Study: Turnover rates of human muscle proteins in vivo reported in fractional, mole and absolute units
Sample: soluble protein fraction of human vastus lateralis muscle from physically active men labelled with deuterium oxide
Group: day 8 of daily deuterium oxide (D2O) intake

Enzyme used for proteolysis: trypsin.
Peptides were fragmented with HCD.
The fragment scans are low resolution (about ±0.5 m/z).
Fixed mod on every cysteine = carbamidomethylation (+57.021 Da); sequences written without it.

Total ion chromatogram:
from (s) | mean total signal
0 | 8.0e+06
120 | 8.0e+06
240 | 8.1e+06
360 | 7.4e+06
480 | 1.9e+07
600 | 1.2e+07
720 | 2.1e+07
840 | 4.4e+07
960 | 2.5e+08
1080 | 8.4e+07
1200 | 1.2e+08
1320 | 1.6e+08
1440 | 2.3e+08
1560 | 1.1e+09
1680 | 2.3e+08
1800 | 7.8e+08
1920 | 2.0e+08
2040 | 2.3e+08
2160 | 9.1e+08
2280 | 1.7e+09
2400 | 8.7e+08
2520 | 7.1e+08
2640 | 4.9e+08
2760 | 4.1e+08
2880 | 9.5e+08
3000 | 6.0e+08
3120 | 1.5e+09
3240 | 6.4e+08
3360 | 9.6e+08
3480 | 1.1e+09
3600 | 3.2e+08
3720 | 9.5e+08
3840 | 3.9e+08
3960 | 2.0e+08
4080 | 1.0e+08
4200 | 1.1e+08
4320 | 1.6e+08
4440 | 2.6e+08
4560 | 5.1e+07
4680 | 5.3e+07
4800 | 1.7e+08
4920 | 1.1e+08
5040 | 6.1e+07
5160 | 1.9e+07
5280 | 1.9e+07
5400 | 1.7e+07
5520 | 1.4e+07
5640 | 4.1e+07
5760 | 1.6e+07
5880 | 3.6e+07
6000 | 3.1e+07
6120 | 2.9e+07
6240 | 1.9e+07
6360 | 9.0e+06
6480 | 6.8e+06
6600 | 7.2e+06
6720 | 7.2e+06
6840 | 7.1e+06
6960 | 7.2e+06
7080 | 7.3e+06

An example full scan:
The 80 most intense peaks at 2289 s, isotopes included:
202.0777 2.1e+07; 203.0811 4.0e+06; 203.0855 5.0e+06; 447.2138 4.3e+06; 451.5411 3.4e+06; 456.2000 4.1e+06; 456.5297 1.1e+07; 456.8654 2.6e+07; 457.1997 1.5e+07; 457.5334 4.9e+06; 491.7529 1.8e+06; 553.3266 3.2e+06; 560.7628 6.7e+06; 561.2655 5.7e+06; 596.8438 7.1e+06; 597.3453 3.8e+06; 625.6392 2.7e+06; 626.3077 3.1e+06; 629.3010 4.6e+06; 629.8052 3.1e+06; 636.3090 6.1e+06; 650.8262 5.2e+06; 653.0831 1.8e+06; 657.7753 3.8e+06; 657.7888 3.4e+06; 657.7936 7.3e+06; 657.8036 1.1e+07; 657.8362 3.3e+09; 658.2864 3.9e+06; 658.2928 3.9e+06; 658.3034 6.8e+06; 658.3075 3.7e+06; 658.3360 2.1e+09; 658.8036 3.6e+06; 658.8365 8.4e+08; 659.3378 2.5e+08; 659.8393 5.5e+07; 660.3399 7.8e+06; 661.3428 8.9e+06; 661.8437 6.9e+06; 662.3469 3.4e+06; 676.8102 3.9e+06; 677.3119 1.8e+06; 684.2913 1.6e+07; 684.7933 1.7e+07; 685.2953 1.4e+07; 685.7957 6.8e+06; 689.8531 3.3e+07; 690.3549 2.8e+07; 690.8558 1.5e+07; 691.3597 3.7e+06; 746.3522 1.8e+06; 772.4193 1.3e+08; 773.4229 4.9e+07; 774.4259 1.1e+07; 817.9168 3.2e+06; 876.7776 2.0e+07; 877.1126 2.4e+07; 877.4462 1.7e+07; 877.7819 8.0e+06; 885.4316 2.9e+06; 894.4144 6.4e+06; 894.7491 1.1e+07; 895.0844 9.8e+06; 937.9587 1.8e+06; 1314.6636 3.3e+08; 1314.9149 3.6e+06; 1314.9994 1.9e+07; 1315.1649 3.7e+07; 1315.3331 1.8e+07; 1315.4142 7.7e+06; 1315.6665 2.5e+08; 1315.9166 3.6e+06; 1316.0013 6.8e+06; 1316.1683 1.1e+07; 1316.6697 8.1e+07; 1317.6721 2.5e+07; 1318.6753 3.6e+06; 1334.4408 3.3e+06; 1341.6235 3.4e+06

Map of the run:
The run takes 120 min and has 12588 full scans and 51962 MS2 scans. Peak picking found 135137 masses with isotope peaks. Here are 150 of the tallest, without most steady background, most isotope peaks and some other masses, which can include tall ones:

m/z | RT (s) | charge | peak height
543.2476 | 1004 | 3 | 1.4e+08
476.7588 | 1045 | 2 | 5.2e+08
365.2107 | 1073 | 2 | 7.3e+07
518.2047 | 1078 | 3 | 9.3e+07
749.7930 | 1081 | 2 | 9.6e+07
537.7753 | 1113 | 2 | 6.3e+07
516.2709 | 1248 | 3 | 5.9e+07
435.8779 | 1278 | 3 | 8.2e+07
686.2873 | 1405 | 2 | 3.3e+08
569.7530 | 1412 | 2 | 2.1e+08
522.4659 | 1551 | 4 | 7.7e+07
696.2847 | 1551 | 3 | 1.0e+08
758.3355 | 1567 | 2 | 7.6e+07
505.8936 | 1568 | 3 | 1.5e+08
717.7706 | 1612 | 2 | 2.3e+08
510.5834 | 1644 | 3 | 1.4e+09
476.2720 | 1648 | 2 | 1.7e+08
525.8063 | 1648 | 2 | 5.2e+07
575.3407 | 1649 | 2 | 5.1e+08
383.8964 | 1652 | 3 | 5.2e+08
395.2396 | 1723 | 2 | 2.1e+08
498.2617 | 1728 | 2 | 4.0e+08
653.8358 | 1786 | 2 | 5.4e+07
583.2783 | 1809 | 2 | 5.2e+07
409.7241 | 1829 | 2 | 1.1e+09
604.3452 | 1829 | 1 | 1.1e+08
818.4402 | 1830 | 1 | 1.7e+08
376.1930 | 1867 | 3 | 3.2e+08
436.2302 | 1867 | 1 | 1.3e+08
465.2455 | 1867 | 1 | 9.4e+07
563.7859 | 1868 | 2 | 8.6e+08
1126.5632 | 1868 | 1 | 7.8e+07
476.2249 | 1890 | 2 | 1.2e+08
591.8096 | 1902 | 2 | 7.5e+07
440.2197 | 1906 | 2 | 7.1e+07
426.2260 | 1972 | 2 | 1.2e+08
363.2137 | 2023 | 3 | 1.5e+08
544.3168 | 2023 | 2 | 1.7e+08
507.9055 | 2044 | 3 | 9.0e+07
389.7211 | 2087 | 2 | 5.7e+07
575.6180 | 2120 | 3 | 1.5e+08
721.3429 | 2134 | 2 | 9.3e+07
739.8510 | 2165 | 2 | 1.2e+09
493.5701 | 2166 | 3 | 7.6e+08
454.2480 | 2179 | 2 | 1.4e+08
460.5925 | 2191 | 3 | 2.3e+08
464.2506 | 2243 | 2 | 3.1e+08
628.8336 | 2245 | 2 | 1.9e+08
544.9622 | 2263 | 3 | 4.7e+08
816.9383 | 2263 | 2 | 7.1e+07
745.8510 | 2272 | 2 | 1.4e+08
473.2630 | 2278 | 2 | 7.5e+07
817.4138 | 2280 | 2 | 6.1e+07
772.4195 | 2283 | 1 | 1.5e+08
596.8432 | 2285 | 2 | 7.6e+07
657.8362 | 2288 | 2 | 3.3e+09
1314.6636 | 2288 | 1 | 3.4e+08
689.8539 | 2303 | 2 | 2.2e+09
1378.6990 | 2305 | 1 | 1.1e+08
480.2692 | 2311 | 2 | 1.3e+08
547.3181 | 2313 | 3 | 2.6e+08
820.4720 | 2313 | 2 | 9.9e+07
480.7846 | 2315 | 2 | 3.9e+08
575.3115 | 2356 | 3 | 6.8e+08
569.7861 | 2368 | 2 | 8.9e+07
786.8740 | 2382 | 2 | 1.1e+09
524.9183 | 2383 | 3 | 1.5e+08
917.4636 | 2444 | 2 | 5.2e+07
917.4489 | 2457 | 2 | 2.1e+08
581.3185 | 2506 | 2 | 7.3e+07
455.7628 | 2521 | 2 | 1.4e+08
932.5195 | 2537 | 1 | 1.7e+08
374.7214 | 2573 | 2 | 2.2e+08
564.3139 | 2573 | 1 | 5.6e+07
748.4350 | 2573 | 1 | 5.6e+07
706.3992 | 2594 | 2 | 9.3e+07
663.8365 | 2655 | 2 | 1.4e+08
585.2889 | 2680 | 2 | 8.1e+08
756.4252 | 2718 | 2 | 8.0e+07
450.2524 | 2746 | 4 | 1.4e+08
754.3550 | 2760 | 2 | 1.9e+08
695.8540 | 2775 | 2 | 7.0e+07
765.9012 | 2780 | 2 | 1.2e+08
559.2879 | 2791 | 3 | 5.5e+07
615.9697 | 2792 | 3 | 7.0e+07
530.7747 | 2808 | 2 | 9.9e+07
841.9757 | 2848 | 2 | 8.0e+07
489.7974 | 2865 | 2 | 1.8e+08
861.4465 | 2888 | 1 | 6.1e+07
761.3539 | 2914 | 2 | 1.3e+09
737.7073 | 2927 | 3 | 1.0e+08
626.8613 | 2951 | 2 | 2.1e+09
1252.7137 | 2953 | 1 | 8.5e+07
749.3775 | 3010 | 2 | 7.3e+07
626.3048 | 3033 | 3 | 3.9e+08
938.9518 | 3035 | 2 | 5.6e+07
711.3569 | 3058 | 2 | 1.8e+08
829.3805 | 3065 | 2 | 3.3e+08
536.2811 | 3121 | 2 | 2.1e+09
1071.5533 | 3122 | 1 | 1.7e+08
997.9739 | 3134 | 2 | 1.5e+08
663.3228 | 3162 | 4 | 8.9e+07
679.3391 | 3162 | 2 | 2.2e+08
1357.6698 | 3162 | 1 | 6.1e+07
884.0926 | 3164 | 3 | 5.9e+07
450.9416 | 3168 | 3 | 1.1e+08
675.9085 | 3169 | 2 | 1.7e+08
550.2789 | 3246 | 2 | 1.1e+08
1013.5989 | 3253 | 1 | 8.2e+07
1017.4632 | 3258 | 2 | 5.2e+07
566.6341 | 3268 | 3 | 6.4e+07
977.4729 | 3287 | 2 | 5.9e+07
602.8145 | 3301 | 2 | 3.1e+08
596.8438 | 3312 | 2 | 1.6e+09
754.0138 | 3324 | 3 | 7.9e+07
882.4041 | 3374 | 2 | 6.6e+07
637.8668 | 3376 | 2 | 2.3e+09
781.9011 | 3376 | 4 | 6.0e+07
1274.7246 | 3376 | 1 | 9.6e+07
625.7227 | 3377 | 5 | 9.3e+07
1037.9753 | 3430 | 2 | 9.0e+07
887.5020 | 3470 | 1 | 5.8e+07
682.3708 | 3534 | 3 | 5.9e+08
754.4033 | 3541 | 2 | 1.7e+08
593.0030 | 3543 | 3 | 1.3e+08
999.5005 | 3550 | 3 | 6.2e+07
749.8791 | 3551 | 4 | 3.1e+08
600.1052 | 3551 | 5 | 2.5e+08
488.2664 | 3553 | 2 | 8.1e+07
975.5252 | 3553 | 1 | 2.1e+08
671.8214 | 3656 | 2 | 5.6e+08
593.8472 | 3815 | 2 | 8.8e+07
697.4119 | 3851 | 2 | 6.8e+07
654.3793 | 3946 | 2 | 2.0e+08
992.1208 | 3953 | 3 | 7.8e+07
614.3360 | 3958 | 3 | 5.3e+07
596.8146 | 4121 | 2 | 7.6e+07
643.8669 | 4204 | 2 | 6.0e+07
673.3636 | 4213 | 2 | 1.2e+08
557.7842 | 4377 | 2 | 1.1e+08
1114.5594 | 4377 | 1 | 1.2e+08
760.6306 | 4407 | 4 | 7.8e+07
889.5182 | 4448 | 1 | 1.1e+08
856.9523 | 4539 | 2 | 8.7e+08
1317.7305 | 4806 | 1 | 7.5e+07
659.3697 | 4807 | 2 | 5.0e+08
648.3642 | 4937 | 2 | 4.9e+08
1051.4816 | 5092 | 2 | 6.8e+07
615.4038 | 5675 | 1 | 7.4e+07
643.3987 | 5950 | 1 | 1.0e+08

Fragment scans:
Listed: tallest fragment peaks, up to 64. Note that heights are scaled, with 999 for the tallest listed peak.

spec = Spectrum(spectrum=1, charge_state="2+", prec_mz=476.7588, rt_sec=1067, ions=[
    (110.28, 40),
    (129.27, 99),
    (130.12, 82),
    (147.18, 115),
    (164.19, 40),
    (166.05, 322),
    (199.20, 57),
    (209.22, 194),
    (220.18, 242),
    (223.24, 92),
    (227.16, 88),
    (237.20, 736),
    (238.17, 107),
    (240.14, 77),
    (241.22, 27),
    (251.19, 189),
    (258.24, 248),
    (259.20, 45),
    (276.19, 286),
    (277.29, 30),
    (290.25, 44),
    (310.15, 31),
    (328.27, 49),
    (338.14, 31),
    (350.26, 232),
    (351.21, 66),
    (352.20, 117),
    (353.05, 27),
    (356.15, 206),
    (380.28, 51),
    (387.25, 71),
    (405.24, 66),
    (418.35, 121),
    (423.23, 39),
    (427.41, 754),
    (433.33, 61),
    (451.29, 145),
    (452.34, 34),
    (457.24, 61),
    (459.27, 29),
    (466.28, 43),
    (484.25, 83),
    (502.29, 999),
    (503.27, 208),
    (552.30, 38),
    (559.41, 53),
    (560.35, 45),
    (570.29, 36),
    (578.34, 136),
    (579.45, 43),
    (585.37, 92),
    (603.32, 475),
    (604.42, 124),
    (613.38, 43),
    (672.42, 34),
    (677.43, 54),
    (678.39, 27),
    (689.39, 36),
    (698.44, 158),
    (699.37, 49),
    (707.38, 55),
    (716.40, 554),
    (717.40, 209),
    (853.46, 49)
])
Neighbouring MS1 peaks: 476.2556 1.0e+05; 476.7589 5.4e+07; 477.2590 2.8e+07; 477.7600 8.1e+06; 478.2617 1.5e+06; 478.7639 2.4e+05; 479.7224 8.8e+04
Peptide: VHLTPEEK
Probability correct: 99%
Could also be: none in contention
Labelled peaks: {"y1": 147.18, "a2": 209.22, "b2-NH3": 220.18, "b2": 237.20, "y2-H2O": 258.24, "y2": 276.19, "b3": 350.26, "b3 13C": 351.21, "y3-H2O": 387.25, "y3": 405.24, "y7-H2O(2+)": 418.35, "y7(2+)": 427.41, "b4-H2O": 433.33, "b4": 451.29, "b4 13C": 452.34, "y4-H2O": 484.25, "y4": 502.29, "y4 13C": 503.27, "y5-H2O": 585.37, "y5": 603.32, "y5 13C": 604.42, "b6": 677.43, "b6 13C": 678.39, "y6-H2O": 698.44, "y6": 716.40, "y6 13C": 717.40, "y7": 853.46}

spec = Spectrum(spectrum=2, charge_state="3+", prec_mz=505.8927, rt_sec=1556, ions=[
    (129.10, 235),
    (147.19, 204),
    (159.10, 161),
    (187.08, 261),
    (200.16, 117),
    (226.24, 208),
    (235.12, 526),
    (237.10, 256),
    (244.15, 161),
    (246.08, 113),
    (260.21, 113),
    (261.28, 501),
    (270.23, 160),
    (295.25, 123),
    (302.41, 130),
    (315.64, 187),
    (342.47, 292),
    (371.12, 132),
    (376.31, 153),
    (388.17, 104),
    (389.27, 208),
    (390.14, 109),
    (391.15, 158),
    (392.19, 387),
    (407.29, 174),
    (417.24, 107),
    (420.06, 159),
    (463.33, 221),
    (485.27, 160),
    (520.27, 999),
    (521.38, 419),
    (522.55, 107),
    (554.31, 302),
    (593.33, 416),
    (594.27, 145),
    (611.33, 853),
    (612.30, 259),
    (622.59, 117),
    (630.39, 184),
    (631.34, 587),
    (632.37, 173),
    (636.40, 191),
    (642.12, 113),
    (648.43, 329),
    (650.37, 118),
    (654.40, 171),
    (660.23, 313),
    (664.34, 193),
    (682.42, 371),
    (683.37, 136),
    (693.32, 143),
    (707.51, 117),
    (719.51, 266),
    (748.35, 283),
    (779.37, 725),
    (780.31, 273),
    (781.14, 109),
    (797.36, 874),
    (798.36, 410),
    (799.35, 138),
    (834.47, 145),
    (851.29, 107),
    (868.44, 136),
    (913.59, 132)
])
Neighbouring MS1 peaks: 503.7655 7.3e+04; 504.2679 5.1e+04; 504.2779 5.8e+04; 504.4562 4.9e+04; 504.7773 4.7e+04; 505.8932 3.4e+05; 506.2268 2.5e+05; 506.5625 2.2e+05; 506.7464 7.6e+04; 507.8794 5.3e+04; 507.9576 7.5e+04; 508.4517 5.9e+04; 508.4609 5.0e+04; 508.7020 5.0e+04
Peptide: HPGDFGADAQGAMNK
Probability correct: 99%
Could also be: none in contention
Labelled peaks: {"y1": 147.19, "b2": 235.12, "y2-NH3": 244.15, "y2": 261.28, "b4-H2O": 389.27, "y3": 392.19, "b4": 407.29, "y4": 463.33, "y5": 520.27, "y5 13C": 521.38, "b5": 554.31, "b6-H2O": 593.33, "b6-H2O 13C": 594.27, "b6": 611.33, "b6 13C": 612.30, "y6-H2O": 630.39, "y6": 648.43, "b7": 682.42, "b7 13C": 683.37, "y7": 719.51, "b8": 797.36, "b8 13C": 798.36, "y8": 834.47, "b9": 868.44}

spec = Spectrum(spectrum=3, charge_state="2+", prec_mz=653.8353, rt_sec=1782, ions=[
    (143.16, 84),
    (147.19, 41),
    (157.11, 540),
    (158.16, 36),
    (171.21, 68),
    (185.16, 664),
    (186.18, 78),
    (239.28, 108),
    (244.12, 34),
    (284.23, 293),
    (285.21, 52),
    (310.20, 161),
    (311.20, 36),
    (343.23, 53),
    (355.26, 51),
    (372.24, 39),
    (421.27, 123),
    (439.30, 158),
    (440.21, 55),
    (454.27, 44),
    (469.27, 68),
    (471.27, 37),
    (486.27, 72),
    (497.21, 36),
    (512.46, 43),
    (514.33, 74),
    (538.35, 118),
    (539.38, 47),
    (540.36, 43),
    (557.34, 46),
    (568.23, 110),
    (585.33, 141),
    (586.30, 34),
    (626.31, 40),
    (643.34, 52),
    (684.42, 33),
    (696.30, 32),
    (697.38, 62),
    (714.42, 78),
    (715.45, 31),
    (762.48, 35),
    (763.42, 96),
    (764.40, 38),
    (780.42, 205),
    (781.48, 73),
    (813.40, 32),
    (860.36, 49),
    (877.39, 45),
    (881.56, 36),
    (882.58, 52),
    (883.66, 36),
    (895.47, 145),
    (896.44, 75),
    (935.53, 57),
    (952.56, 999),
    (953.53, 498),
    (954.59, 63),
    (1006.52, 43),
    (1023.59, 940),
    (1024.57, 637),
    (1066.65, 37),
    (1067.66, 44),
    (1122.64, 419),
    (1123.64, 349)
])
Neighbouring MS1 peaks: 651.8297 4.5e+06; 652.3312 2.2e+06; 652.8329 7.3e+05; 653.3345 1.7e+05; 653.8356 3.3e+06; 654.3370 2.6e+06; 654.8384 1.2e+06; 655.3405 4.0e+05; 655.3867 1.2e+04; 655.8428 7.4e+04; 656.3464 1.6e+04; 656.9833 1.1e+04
Peptide: AIVAGDQNVEYK
Probability correct: 99%
Could also be: none in contention
Labelled peaks: {"y1": 147.19, "a2": 157.11, "b2": 185.16, "b3": 284.23, "y2": 310.20, "b4": 355.26, "y3-H2O": 421.27, "y3": 439.30, "y3 13C": 440.21, "y9(2+)": 512.46, "y4": 538.35, "y4 13C": 539.38, "y6-H2O": 762.48, "y6-NH3": 763.42, "y6-NH3 13C": 764.40, "y6": 780.42, "y6 13C": 781.48, "y7-H2O": 877.39, "y7": 895.47, "y7 13C": 896.44, "y8-NH3": 935.53, "y8": 952.56, "y8 13C": 953.53, "y9-NH3": 1006.52, "y9": 1023.59, "y9 13C": 1024.57, "y10": 1122.64, "y10 13C": 1123.64}

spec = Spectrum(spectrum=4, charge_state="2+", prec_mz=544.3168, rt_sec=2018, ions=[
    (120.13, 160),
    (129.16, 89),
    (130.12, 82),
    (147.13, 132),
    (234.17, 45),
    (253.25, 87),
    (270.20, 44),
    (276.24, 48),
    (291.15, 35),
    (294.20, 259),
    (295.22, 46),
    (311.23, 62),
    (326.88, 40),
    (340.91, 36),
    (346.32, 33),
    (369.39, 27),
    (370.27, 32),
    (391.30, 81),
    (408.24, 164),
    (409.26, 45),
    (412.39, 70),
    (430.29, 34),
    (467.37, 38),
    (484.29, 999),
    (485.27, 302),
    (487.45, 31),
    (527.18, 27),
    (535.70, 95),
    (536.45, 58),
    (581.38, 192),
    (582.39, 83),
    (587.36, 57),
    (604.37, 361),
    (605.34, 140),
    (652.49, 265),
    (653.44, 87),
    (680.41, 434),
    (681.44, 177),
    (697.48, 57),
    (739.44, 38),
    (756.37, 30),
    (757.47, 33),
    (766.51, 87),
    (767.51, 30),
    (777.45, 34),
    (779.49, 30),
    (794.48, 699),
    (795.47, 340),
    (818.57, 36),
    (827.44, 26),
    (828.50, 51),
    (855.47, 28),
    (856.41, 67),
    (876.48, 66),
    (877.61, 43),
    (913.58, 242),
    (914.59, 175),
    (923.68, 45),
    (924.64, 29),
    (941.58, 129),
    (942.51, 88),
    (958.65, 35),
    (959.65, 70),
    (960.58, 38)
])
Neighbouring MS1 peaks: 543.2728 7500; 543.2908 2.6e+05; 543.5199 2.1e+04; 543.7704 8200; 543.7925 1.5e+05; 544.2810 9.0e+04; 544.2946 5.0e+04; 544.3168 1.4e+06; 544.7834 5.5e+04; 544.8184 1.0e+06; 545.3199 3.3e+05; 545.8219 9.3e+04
Peptide: LRVDPVNFK
Probability correct: 99%
Could also be: none in contention
Labelled peaks: {"F immonium": 120.13, "y1-H2O": 129.16, "y1": 147.13, "b2-NH3": 253.25, "b2": 270.20, "y2-H2O": 276.24, "y2": 294.20, "b3": 369.39, "y3-NH3": 391.30, "y3": 408.24, "y3 13C": 409.26, "b4-NH3": 467.37, "b4": 484.29, "b4 13C": 485.27, "b5": 581.38, "b5 13C": 582.39, "y5-NH3": 587.36, "y5": 604.37, "y5 13C": 605.34, "b6": 680.41, "b6 13C": 681.44, "a7": 766.51, "b7-NH3": 777.45, "b7": 794.48, "b7 13C": 795.47, "y7": 818.57, "a8": 913.58, "b8": 941.58, "b8 13C": 942.51}

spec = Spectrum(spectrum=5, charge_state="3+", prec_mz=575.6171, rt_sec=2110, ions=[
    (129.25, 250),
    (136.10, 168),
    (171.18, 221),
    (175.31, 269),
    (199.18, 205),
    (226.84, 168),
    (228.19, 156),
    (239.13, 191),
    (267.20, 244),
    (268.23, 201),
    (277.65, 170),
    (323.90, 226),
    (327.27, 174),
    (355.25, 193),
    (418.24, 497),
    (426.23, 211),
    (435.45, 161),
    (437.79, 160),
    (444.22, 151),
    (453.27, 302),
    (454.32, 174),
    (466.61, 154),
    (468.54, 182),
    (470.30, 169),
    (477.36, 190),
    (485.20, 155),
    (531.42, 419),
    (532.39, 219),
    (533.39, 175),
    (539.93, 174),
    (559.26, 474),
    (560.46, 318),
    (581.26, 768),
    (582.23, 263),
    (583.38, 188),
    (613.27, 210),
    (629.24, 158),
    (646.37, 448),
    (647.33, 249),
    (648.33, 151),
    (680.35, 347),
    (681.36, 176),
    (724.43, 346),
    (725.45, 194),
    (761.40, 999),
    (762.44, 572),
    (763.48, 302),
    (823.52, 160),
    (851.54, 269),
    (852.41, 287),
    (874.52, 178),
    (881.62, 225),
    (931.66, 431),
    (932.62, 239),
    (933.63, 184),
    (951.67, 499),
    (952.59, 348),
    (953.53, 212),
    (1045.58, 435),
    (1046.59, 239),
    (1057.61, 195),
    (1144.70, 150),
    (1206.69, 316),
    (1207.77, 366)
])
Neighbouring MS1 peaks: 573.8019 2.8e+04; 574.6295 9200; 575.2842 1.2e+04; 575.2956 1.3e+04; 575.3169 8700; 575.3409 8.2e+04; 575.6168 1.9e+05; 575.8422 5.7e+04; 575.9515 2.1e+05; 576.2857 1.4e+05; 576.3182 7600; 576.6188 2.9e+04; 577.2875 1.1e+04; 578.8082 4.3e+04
Peptide: HEWQVNGLDDIKDR
Probability correct: 99%
Could also be: none in contention
Labelled peaks: {"y1": 175.31, "a2": 239.13, "b2": 267.20, "y5(2+)": 323.90, "y3": 418.24, "b7(2+)": 426.23, "y7(2+)": 437.79, "b3": 453.27, "y8(2+)": 466.61, "y4": 531.42, "b4": 581.26, "b4 13C": 582.23, "y5": 646.37, "y5 13C": 647.33, "b5": 680.35, "b5 13C": 681.36, "y6": 761.40, "y6 13C": 762.44, "b7": 851.54, "y7": 874.52, "y8": 931.66, "y8 13C": 932.62, "y9": 1045.58, "y9 13C": 1046.59, "y10": 1144.70}

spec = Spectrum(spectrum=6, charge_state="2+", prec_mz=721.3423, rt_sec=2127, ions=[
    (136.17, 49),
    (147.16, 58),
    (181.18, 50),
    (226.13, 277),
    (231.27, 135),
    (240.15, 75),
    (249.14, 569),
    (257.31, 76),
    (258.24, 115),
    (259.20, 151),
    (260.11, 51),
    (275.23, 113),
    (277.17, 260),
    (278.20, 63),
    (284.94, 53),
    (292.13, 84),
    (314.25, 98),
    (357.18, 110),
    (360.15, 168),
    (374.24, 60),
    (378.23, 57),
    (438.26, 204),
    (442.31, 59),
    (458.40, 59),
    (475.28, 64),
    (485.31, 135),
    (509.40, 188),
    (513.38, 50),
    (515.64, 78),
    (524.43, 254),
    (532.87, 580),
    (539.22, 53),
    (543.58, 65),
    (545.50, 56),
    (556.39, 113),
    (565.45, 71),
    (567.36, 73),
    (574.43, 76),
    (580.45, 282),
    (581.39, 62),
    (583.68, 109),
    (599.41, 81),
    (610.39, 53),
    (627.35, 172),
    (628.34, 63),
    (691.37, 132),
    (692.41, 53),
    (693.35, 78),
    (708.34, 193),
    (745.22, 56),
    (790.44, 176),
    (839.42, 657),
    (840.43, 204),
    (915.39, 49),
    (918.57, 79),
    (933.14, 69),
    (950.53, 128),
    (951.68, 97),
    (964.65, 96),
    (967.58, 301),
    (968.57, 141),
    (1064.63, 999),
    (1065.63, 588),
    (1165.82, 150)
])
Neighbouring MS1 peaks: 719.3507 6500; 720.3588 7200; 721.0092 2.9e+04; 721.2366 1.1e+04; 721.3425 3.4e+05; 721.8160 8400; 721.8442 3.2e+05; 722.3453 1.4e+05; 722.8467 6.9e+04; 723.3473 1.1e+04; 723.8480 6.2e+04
Peptide: EFTPQMQAAYQK
Probability correct: 99%
Could also be: none in contention
Labelled peaks: {"Y immonium": 136.17, "y1": 147.16, "a2": 249.14, "y2-H2O": 257.31, "y2-NH3": 258.24, "b2-H2O": 259.20, "y2": 275.23, "b2": 277.17, "b3-H2O": 360.15, "b3": 378.23, "y3": 438.26, "b4": 475.28, "y4": 509.40, "y9(2+)": 532.87, "y5": 580.45, "y5 13C": 581.39, "y10(2+)": 583.68, "y6-NH3": 691.37, "y6-NH3 13C": 692.41, "y6": 708.34, "y7": 839.42, "y7 13C": 840.43, "b8-H2O": 915.39, "y8-NH3": 950.53, "y8-NH3 13C": 951.68, "y8": 967.58, "y8 13C": 968.57, "y9": 1064.63, "y9 13C": 1065.63, "y10": 1165.82}

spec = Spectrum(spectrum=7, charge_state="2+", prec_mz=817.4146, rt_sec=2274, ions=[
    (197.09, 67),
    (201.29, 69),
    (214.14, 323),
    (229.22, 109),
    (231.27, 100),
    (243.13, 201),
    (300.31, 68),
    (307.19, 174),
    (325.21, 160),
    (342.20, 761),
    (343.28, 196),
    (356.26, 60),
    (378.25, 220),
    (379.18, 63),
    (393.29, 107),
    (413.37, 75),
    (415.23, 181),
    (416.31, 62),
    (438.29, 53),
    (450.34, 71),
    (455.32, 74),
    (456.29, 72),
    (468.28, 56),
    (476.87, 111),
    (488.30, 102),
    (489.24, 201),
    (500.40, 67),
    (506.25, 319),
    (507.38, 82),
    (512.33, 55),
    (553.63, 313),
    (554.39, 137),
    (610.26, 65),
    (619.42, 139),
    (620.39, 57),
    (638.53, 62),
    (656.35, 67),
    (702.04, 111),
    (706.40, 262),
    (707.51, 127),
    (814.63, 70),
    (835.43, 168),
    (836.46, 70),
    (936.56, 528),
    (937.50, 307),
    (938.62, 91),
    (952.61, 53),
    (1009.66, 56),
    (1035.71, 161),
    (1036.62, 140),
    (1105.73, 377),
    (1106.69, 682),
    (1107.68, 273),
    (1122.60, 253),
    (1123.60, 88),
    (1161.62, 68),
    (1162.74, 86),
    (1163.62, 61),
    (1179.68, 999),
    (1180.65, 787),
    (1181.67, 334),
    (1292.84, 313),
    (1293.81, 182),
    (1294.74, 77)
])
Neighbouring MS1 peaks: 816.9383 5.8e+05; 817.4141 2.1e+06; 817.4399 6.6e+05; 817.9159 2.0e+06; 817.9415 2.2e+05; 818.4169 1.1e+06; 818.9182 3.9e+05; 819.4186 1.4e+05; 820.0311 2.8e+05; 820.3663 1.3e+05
Peptide: VNQIGSVTESIQACK
Probability correct: 50%
Could also be: VNQIGSVTESLQACK (confidence 50%)
The sequence fits with Ile and with Leu.
Labelled peaks, assuming the first: {"b2-NH3": 197.09, "b2": 214.14, "y2": 307.19, "b3-NH3": 325.21, "b3": 342.20, "y3": 378.25, "y3 13C": 379.18, "b4-NH3": 438.29, "b4": 455.32, "y4-H2O": 488.30, "y4-NH3": 489.24, "y4": 506.25, "y4 13C": 507.38, "b5": 512.33, "y5": 619.42, "y5 13C": 620.39, "y13-H2O(2+)": 702.04, "y6": 706.40, "y6 13C": 707.51, "y7": 835.43, "y7 13C": 836.46, "y8": 936.56, "y8 13C": 937.50, "y9": 1035.71, "y10": 1122.60, "y10 13C": 1123.60, "y11-H2O": 1161.62, "y11": 1179.68, "y11 13C": 1180.65, "y12": 1292.84, "y12 13C": 1293.81}

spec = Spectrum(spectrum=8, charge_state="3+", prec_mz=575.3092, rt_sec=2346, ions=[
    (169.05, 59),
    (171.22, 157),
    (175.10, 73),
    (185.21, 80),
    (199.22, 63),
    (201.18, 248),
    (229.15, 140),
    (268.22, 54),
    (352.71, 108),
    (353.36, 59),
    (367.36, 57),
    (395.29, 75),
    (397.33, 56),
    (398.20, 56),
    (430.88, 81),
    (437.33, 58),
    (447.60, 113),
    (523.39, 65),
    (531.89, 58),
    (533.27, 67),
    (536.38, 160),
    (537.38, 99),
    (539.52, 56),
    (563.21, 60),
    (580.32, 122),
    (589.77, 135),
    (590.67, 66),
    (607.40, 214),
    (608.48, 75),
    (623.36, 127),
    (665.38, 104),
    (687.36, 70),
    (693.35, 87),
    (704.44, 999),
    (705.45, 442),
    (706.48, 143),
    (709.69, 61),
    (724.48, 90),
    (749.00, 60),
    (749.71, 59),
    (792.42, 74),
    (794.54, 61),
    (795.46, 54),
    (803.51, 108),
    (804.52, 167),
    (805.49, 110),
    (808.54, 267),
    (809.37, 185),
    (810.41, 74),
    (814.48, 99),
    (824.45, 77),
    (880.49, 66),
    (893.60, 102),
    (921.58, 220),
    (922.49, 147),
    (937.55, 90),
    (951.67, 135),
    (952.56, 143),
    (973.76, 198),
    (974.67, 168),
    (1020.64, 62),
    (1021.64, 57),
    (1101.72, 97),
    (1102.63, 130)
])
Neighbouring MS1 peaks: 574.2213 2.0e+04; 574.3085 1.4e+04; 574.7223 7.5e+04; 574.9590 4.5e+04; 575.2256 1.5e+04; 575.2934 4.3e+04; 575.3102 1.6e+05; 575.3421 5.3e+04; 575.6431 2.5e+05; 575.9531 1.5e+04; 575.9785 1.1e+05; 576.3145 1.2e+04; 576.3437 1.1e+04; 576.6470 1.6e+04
Peptide: VEAADHQGIVPAVYVR
Probability correct: 99%
Could also be: none in contention
Labelled peaks: {"y1": 175.10, "a2": 201.18, "b2": 229.15, "y6(2+)": 352.71, "y3": 437.33, "y4": 536.38, "y5": 607.40, "y5 13C": 608.48, "b6": 623.36, "y6-NH3": 687.36, "y6": 704.44, "y6 13C": 705.45, "y7": 803.51, "b8": 808.54, "b9": 921.58, "b9 13C": 922.49, "y9": 973.76, "b10": 1020.64, "y10": 1101.72}

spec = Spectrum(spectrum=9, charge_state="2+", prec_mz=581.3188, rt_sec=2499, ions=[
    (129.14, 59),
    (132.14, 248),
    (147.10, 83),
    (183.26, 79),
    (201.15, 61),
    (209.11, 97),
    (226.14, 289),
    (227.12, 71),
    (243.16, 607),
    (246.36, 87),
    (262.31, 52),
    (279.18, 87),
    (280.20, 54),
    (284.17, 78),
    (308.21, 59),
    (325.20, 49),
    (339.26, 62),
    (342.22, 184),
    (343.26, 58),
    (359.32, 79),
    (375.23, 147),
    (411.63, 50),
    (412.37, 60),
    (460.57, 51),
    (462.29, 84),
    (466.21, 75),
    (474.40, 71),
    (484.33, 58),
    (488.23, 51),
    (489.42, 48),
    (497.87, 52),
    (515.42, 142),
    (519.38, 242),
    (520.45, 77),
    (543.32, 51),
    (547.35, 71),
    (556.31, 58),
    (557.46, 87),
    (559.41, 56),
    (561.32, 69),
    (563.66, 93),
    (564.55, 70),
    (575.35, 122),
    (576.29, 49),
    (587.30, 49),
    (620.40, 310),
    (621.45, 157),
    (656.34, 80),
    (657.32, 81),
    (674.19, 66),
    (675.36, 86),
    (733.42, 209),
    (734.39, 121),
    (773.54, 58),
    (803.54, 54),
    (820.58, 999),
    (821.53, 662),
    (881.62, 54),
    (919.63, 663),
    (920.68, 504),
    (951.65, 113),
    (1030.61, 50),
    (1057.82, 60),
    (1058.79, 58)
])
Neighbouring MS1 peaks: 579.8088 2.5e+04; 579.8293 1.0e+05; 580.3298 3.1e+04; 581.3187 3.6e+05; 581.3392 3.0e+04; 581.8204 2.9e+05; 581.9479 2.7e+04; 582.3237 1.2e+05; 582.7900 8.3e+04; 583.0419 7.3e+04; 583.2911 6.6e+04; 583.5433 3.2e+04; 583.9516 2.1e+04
Peptide: NQVSLTCLVK
Probability correct: 99%
Could also be: none in contention
Labelled peaks: {"y1-H2O": 129.14, "y1": 147.10, "b2-NH3": 226.14, "b2": 243.16, "y2": 246.36, "b3-NH3": 325.20, "b3": 342.22, "y3": 359.32, "b4-NH3": 412.37, "y8(2+)": 460.57, "y9-H2O(2+)": 515.42, "y4": 519.38, "y4 13C": 520.45, "y5": 620.40, "y5 13C": 621.45, "y6": 733.42, "y6 13C": 734.39, "y7": 820.58, "y7 13C": 821.53, "y8": 919.63, "y9-NH3": 1030.61}

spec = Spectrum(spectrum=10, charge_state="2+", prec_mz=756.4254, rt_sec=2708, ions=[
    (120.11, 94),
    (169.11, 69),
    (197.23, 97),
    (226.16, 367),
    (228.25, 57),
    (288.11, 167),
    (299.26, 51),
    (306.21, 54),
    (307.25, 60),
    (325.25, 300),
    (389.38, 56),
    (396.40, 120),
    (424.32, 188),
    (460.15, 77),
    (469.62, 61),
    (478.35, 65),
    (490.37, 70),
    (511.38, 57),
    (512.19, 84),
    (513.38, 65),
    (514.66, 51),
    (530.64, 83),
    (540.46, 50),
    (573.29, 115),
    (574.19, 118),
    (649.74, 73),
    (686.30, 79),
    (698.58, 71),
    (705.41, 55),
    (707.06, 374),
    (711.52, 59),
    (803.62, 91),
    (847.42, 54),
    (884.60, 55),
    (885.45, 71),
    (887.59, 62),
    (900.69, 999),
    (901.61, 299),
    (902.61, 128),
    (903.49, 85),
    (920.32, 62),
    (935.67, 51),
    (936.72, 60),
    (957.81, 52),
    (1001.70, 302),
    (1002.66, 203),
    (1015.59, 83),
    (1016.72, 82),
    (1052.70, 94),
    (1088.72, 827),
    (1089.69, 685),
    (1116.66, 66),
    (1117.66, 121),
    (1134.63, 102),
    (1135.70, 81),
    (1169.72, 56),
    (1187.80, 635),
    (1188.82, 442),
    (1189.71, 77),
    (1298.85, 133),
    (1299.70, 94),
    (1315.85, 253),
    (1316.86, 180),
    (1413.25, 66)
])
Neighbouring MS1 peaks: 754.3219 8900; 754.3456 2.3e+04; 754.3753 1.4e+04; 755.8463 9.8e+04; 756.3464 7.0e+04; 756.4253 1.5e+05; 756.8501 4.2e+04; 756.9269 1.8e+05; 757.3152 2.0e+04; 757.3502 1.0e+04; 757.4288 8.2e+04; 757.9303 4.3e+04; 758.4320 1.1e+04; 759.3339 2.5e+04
Peptide: VPQVSTPTLVEVSR
Probability correct: 99%
Could also be: none in contention
Labelled peaks: {"a2": 169.11, "b2": 197.23, "b3-H2O": 307.25, "b3": 325.25, "a4": 396.40, "b4": 424.32, "y4": 490.37, "b5": 511.38, "y13(2+)": 707.06, "y7": 803.62, "y8": 900.69, "y8 13C": 901.61, "y9": 1001.70, "y9 13C": 1002.66, "y10": 1088.72, "y10 13C": 1089.69, "b11-NH3": 1134.63, "b11-NH3 13C": 1135.70, "y11-H2O": 1169.72, "y11": 1187.80, "y11 13C": 1188.82, "y12-NH3": 1298.85, "y12-NH3 13C": 1299.70, "y12": 1315.85, "y12 13C": 1316.86}

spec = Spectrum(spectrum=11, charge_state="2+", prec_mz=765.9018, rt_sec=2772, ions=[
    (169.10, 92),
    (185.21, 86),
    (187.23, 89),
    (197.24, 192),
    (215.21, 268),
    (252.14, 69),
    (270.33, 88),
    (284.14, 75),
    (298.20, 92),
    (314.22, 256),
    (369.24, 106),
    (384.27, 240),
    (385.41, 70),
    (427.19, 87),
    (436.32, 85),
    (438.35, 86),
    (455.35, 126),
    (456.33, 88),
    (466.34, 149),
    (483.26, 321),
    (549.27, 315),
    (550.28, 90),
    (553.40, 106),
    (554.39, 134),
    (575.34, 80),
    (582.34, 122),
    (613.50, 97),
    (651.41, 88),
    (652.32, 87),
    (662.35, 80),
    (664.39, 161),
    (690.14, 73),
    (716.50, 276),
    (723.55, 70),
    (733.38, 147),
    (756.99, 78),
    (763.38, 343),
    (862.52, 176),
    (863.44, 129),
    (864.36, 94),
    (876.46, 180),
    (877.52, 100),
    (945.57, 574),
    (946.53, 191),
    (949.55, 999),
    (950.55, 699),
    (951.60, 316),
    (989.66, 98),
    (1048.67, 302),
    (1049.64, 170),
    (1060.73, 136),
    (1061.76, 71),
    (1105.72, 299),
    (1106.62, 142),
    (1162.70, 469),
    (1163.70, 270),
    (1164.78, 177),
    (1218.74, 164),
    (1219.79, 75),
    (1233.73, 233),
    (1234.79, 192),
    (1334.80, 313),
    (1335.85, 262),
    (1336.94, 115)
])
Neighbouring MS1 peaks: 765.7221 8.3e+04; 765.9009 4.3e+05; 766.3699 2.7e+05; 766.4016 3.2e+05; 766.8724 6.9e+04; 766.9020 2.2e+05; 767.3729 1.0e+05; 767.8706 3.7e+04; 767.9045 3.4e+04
Peptide: VPTANVSVVDLTCR
Probability correct: 99%
Could also be: none in contention
Labelled peaks: {"a2": 169.10, "b2": 197.24, "a3": 270.33, "b3": 298.20, "b4": 369.24, "y3": 436.32, "a5": 455.35, "b5-NH3": 466.34, "b5": 483.26, "y4": 549.27, "y4 13C": 550.28, "a6": 554.39, "b6": 582.34, "b7-H2O": 651.41, "y5": 664.39, "y13(2+)": 716.50, "precursor-H2O(2+)": 756.99, "y6": 763.38, "y7": 862.52, "y8": 949.55, "y8 13C": 950.55, "y9": 1048.67, "y9 13C": 1049.64, "y10": 1162.70, "y10 13C": 1163.70, "y11": 1233.73, "y11 13C": 1234.79, "y12": 1334.80, "y12 13C": 1335.85}

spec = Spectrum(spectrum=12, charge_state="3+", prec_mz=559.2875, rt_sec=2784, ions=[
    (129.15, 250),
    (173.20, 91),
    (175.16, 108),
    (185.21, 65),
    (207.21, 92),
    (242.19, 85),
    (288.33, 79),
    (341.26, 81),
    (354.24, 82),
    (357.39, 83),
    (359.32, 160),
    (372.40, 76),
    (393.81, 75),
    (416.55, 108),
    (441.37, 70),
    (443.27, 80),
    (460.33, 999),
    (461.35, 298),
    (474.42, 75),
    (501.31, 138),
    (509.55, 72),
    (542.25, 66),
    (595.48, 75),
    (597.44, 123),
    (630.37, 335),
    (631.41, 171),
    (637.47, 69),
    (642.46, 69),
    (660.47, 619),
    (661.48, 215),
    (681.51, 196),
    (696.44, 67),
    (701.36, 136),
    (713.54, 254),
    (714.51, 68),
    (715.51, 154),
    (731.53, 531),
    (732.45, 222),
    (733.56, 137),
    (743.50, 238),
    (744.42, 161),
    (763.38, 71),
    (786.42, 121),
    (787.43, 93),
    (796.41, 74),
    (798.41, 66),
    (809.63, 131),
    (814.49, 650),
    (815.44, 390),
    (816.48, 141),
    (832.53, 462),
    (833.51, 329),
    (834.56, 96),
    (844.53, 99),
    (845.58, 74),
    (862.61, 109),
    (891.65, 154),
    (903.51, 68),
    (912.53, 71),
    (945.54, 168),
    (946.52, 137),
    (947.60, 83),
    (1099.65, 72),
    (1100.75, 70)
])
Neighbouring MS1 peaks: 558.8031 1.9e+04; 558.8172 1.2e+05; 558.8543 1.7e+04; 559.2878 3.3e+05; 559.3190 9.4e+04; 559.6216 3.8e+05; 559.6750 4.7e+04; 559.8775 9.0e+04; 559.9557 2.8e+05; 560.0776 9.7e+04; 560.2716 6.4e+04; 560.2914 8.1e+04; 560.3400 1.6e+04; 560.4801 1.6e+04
Peptide: FSHEEIAMATVTALR
Probability correct: 99%
Could also be: none in contention
Labelled peaks: {"y1": 175.16, "a2": 207.21, "y2": 288.33, "y3-H2O": 341.26, "b3-H2O": 354.24, "y7-H2O(2+)": 357.39, "y3": 359.32, "y4-NH3": 443.27, "y4": 460.33, "y4 13C": 461.35, "b4": 501.31, "b5": 630.37, "b5 13C": 631.41, "y6-H2O": 642.46, "y6": 660.47, "y6 13C": 661.48, "y7": 731.53, "y7 13C": 732.45, "b6": 743.50, "b7-H2O": 796.41, "b7": 814.49, "b7 13C": 815.44, "y8-H2O": 844.53, "y8": 862.61, "b8": 945.54, "b10-H2O": 1099.65}

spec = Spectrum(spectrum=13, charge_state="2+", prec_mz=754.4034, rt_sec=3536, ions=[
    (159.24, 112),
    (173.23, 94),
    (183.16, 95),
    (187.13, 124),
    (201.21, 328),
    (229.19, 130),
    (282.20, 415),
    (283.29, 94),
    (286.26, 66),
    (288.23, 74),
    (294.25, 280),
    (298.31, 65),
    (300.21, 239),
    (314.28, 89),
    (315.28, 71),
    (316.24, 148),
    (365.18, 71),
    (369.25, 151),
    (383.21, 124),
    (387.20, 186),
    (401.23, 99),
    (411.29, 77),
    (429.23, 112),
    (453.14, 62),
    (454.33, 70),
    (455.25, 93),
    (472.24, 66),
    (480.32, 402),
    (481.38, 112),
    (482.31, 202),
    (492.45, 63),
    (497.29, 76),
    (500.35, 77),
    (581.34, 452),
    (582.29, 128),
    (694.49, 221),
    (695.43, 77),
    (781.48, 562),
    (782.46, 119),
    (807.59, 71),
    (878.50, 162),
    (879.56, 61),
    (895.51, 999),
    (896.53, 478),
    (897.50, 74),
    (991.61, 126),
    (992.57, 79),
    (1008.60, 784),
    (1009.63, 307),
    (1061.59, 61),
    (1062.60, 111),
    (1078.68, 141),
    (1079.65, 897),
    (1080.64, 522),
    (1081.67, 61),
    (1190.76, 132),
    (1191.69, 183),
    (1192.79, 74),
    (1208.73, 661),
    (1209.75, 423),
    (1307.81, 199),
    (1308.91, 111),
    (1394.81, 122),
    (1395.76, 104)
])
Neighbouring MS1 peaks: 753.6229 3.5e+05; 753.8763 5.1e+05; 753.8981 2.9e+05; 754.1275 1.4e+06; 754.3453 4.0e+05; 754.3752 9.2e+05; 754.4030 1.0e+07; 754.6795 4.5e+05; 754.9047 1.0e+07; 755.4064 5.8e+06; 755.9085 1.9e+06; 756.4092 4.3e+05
Peptide: LSVEALNSLTGEFK
Probability correct: 99%
Could also be: none in contention
Labelled peaks: {"a2": 173.23, "b2-H2O": 183.16, "b2": 201.21, "b3-H2O": 282.20, "y2": 294.25, "b3": 300.21, "a4": 401.23, "b4-H2O": 411.29, "b4": 429.23, "a5": 472.24, "y4": 480.32, "y4 13C": 481.38, "b5-H2O": 482.31, "b5": 500.35, "y5": 581.34, "y5 13C": 582.29, "y6": 694.49, "y6 13C": 695.43, "y7": 781.48, "y7 13C": 782.46, "y8-NH3": 878.50, "y8-NH3 13C": 879.56, "y8": 895.51, "y8 13C": 896.53, "y9-NH3": 991.61, "y9-NH3 13C": 992.57, "y9": 1008.60, "y9 13C": 1009.63, "y10-H2O": 1061.59, "y10-NH3": 1062.60, "y10": 1079.65, "y10 13C": 1080.64, "y11-H2O": 1190.76, "y11-NH3": 1191.69, "y11-NH3 13C": 1192.79, "y11": 1208.73, "y11 13C": 1209.75, "y12": 1307.81, "y12 13C": 1308.91, "y13": 1394.81, "y13 13C": 1395.76}

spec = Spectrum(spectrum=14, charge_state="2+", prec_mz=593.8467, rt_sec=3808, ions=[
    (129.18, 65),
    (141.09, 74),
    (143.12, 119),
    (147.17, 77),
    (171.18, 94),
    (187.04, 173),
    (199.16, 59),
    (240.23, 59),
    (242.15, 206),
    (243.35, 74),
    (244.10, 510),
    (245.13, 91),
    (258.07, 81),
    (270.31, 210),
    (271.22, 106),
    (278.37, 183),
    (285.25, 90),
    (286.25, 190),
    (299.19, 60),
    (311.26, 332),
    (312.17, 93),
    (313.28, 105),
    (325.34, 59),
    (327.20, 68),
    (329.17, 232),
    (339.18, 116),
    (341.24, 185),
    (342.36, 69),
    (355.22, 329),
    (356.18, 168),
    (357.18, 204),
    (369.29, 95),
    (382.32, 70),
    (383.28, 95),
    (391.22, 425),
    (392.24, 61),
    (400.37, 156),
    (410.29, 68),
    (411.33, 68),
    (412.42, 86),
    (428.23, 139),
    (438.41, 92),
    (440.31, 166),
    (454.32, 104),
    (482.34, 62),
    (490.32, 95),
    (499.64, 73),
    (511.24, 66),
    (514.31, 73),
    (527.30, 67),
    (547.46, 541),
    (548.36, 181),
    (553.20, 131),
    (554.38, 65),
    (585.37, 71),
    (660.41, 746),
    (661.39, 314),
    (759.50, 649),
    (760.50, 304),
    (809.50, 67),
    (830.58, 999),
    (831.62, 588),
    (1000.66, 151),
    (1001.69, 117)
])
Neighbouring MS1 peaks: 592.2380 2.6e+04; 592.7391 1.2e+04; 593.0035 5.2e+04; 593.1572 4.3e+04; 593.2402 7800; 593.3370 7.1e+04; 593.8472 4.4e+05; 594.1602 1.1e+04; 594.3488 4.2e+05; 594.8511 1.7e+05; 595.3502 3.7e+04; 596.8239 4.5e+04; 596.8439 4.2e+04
Peptide: ADGLAVIGVLMK
Probability correct: 99%
Could also be: none in contention
Labelled peaks: {"y1-H2O": 129.18, "y1": 147.17, "b2": 187.04, "b3": 244.10, "a4": 329.17, "b4-H2O": 339.18, "b4": 357.18, "y3": 391.22, "y3 13C": 392.24, "b5-H2O": 410.29, "b5": 428.23, "y4": 490.32, "b6": 527.30, "y5": 547.46, "y5 13C": 548.36, "y6": 660.41, "y6 13C": 661.39, "y7": 759.50, "y7 13C": 760.50, "y8": 830.58, "y8 13C": 831.62, "y10": 1000.66, "y10 13C": 1001.69}

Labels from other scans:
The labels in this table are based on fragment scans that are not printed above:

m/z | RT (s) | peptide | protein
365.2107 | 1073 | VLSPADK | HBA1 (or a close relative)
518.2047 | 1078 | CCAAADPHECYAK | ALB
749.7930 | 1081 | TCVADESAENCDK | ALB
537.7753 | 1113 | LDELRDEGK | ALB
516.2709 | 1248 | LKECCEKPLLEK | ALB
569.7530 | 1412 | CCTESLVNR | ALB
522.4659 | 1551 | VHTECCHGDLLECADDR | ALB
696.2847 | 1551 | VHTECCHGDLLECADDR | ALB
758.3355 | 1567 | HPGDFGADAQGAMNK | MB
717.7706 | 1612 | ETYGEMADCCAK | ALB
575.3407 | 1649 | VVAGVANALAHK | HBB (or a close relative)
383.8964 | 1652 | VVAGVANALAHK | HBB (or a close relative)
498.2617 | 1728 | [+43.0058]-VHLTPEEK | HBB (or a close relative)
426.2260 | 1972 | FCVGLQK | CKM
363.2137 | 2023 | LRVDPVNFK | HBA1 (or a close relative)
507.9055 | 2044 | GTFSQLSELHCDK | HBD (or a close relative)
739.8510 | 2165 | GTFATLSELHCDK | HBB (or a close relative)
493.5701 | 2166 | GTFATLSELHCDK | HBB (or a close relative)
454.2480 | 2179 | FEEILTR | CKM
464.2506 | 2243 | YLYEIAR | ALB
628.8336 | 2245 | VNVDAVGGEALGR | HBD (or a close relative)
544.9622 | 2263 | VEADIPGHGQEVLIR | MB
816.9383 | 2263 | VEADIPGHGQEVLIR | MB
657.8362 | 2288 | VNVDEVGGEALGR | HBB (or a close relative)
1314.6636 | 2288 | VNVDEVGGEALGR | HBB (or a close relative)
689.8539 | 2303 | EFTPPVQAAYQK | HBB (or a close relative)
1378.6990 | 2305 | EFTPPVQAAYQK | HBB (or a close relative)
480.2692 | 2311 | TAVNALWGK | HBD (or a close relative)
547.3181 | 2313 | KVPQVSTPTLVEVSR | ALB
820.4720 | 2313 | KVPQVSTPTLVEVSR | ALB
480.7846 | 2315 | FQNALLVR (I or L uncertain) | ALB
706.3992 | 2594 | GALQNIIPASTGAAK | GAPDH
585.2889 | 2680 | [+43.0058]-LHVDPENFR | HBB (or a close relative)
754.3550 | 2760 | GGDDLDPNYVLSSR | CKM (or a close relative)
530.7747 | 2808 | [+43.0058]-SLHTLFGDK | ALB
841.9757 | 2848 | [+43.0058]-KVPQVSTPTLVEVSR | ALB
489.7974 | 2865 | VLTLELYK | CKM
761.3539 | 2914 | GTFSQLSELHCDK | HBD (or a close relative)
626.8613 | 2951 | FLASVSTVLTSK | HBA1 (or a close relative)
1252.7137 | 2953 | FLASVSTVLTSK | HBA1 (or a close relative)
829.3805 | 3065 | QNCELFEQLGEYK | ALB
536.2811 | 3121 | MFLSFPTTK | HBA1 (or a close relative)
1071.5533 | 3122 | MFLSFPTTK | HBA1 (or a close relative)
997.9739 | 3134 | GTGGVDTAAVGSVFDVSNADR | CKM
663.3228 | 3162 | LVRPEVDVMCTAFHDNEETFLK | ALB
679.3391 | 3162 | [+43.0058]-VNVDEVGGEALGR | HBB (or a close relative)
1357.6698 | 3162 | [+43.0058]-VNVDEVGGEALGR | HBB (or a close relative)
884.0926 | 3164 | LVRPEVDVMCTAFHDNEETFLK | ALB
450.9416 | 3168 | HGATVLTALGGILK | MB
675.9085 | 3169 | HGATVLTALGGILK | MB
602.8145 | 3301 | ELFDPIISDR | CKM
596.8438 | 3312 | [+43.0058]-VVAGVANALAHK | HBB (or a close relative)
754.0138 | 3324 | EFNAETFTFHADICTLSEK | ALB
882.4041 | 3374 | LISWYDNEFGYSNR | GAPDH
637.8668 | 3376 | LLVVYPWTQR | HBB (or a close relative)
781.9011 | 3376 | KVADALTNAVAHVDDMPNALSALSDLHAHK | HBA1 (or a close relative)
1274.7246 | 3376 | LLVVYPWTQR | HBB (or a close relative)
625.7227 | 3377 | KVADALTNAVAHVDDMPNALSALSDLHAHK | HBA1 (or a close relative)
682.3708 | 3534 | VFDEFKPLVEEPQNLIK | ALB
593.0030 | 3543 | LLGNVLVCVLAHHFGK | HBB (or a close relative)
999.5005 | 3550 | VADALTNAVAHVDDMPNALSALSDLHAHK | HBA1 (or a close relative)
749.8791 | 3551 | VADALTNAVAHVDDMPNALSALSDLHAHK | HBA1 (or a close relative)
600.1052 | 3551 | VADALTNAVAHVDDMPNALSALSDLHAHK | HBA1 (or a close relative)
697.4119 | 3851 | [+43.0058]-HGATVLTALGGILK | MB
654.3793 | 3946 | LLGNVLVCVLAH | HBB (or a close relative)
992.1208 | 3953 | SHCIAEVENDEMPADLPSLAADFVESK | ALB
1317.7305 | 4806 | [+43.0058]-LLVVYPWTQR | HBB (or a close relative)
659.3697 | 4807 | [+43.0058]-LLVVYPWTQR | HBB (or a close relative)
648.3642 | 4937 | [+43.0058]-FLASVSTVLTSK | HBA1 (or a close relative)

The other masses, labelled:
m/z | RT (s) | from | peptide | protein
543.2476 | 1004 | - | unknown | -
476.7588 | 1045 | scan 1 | VHLTPEEK | HBB (or a close relative)
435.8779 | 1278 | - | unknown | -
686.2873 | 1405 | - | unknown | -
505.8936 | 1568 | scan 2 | HPGDFGADAQGAMNK | MB
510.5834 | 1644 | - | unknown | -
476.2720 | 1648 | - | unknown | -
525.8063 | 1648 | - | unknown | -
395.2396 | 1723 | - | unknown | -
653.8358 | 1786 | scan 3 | AIVAGDQNVEYK | FHL1 (or a close relative)
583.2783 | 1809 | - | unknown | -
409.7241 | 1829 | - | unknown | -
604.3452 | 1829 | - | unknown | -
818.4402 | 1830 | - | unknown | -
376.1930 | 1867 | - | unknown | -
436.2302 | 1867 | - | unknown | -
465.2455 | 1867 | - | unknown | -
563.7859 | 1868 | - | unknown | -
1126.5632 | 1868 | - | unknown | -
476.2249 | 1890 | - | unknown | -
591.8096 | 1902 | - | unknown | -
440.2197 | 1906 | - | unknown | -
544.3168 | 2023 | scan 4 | LRVDPVNFK | HBA1 (or a close relative)
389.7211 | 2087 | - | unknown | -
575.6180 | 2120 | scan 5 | HEWQVNGLDDIKDR | CFL2
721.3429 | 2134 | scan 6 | EFTPQMQAAYQK | HBD (or a close relative)
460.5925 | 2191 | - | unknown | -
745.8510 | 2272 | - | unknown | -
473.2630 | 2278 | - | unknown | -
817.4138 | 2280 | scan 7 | VNQIGSVTESIQACK (I or L uncertain) | ENO3 (or a close relative)
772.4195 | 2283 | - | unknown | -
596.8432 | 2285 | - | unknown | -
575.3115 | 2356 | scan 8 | VEAADHQGIVPAVYVR | SPTA1
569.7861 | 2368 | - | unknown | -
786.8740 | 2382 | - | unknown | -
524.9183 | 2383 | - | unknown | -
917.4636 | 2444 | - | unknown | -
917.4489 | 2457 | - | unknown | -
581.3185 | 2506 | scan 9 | NQVSLTCLVK | Immunoglobulin gamma-1 heavy chain (P0DOX5) (or a close relative)
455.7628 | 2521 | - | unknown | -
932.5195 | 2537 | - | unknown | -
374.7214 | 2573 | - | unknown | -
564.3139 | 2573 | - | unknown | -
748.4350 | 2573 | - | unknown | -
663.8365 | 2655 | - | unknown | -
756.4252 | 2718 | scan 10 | VPQVSTPTLVEVSR | ALB
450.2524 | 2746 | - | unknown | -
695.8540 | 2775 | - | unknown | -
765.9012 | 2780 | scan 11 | VPTANVSVVDLTCR | GAPDH
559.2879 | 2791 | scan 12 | FSHEEIAMATVTALR | ALDOA
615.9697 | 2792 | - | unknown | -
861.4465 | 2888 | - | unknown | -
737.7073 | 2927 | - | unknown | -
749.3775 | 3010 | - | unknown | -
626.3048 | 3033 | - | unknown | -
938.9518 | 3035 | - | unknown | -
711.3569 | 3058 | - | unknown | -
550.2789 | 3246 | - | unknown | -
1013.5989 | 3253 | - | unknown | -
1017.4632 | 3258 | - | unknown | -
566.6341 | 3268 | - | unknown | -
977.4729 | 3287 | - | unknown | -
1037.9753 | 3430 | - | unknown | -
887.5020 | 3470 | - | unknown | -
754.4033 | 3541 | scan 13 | LSVEALNSLTGEFK | CKM
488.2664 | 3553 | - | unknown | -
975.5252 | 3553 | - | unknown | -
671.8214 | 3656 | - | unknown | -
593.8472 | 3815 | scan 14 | ADGLAVIGVLMK | CA1
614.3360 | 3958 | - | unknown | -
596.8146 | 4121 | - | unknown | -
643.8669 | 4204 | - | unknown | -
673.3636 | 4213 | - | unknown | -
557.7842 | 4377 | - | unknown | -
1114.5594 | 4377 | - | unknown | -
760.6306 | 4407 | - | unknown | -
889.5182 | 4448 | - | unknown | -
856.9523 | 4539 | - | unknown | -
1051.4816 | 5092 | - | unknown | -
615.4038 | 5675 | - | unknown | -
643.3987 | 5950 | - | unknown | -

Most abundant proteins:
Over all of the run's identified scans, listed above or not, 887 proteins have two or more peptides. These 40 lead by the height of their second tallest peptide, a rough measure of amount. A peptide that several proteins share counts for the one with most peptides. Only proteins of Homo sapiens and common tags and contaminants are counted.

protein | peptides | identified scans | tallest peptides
Hemoglobin subunit beta (HBB, P68871) | 28 | 734 | 3.3e+09 2.3e+09 2.2e+09
Hemoglobin subunit alpha (HBA1, P69905) | 49 | 613 | 2.1e+09 2.1e+09 8.2e+08
Albumin (ALB, P02768) | 68 | 282 | 5.9e+08 3.9e+08 3.3e+08
Creatine kinase M-type (CKM, P06732) | 28 | 82 | 3.1e+08 1.9e+08 1.8e+08
Hemoglobin subunit delta (HBD, P02042) | 8 | 38 | 1.3e+09 1.9e+08 1.3e+08
Myoglobin (MB, P02144) | 21 | 124 | 4.7e+08 1.7e+08 1.5e+08
Glyceraldehyde-3-phosphate dehydrogenase (GAPDH, P04406) | 21 | 80 | 1.4e+08 1.2e+08 9.3e+07
Carbonic anhydrase 1 (CA1, P00915) | 19 | 50 | 8.8e+07 8.7e+07 3.6e+07
Fructose-bisphosphate aldolase A (ALDOA, P04075) | 36 | 82 | 9.1e+07 5.5e+07 5.4e+07
Beta-enolase (ENO3, P13929) | 21 | 70 | 6.1e+07 5.1e+07 2.9e+07
Trypsin (P00761, Sus scrofa), a common contaminant | 4 | 15 | 1.1e+08 5.1e+07 8.3e+06
Immunoglobulin gamma-1 heavy chain (P0DOX5) (or a close relative) | 18 | 39 | 7.3e+07 4.1e+07 3.1e+07
Actin, alpha skeletal muscle (ACTA1, P68133) | 22 | 62 | 4.6e+07 4.0e+07 4.0e+07
Carbonic anhydrase 3 (CA3, P07451) | 13 | 43 | 4.5e+07 3.9e+07 3.6e+07
Immunoglobulin kappa light chain (P0DOX7) (or a close relative) | 7 | 20 | 4.0e+07 3.4e+07 9.2e+06
Isoform 5 of Four and a half LIM domains protein 1 (FHL1, Q13642-5) | 22 | 43 | 5.4e+07 2.9e+07 2.9e+07
Triosephosphate isomerase (TPI1, P60174) | 20 | 43 | 3.6e+07 2.9e+07 2.4e+07
Alcohol dehydrogenase 1 (ADH1, P00330, Saccharomyces cerevisiae), a common contaminant | 18 | 23 | 3.7e+07 2.9e+07 2.0e+07
Apolipoprotein A-I (APOA1, P02647) | 21 | 33 | 2.8e+07 2.6e+07 2.1e+07
Sarcoplasmic/endoplasmic reticulum calcium ATPase 1 (ATP2A1, O14983) | 48 | 82 | 2.6e+07 2.3e+07 1.9e+07
Pyruvate kinase PKM (PKM, P14618) | 36 | 72 | 2.3e+07 2.2e+07 1.9e+07
Peroxiredoxin-2 (PRDX2, P32119) | 11 | 23 | 3.0e+07 2.2e+07 1.6e+07
Calsequestrin-1 (CASQ1, P31415) | 15 | 32 | 2.2e+07 1.7e+07 1.7e+07
Phosphoglycerate mutase 2 (PGAM2, P15259) | 16 | 30 | 1.9e+07 1.7e+07 1.3e+07
Myosin regulatory light chain 11 (MYL11, Q96A32) | 13 | 23 | 2.0e+07 1.7e+07 8.5e+06
Immunoglobulin lambda-1 light chain (P0DOX8) (or a close relative) | 6 | 10 | 1.8e+07 1.7e+07 1.1e+06
Glycogen phosphorylase, muscle form (PYGM, P11217) | 56 | 104 | 1.8e+07 1.6e+07 1.3e+07
Adenylate kinase isoenzyme 1 (AK1, P00568) | 13 | 21 | 1.8e+07 1.5e+07 1.5e+07
Phosphoglycerate kinase 1 (PGK1, P00558) | 30 | 50 | 1.4e+07 1.4e+07 1.3e+07
Alpha-1-antitrypsin (SERPINA1, P01009) | 24 | 45 | 1.9e+07 1.4e+07 1.4e+07
L-lactate dehydrogenase A chain (LDHA, P00338) | 24 | 32 | 1.6e+07 1.4e+07 1.3e+07
Alpha-crystallin B chain (CRYAB, P02511) | 9 | 22 | 1.4e+07 1.4e+07 9.8e+06
Serotransferrin (TF, P02787) | 43 | 83 | 2.3e+07 1.3e+07 1.3e+07
Carbonic anhydrase 2 (CA2, P00918) | 15 | 29 | 1.6e+07 1.3e+07 1.1e+07
Immunoglobulin heavy constant alpha 1 (IGHA1, P01876) | 15 | 29 | 2.3e+07 1.2e+07 1.0e+07
ATP synthase F(1) complex subunit alpha, mitochondrial (ATP5F1A, P25705) | 27 | 41 | 1.1e+07 1.1e+07 7.5e+06
ADP/ATP translocase 1 (SLC25A4, P12235) | 16 | 22 | 1.1e+07 1.1e+07 9.8e+06
Heat shock protein beta-1 (HSPB1, P04792) | 16 | 22 | 2.0e+07 1.1e+07 1.0e+07
Fatty acid-binding protein, heart (FABP3, P05413) | 10 | 17 | 1.1e+07 9.2e+06 7.7e+06
Alpha-2-macroglobulin (A2M, P01023) | 70 | 114 | 1.5e+07 8.8e+06 6.4e+06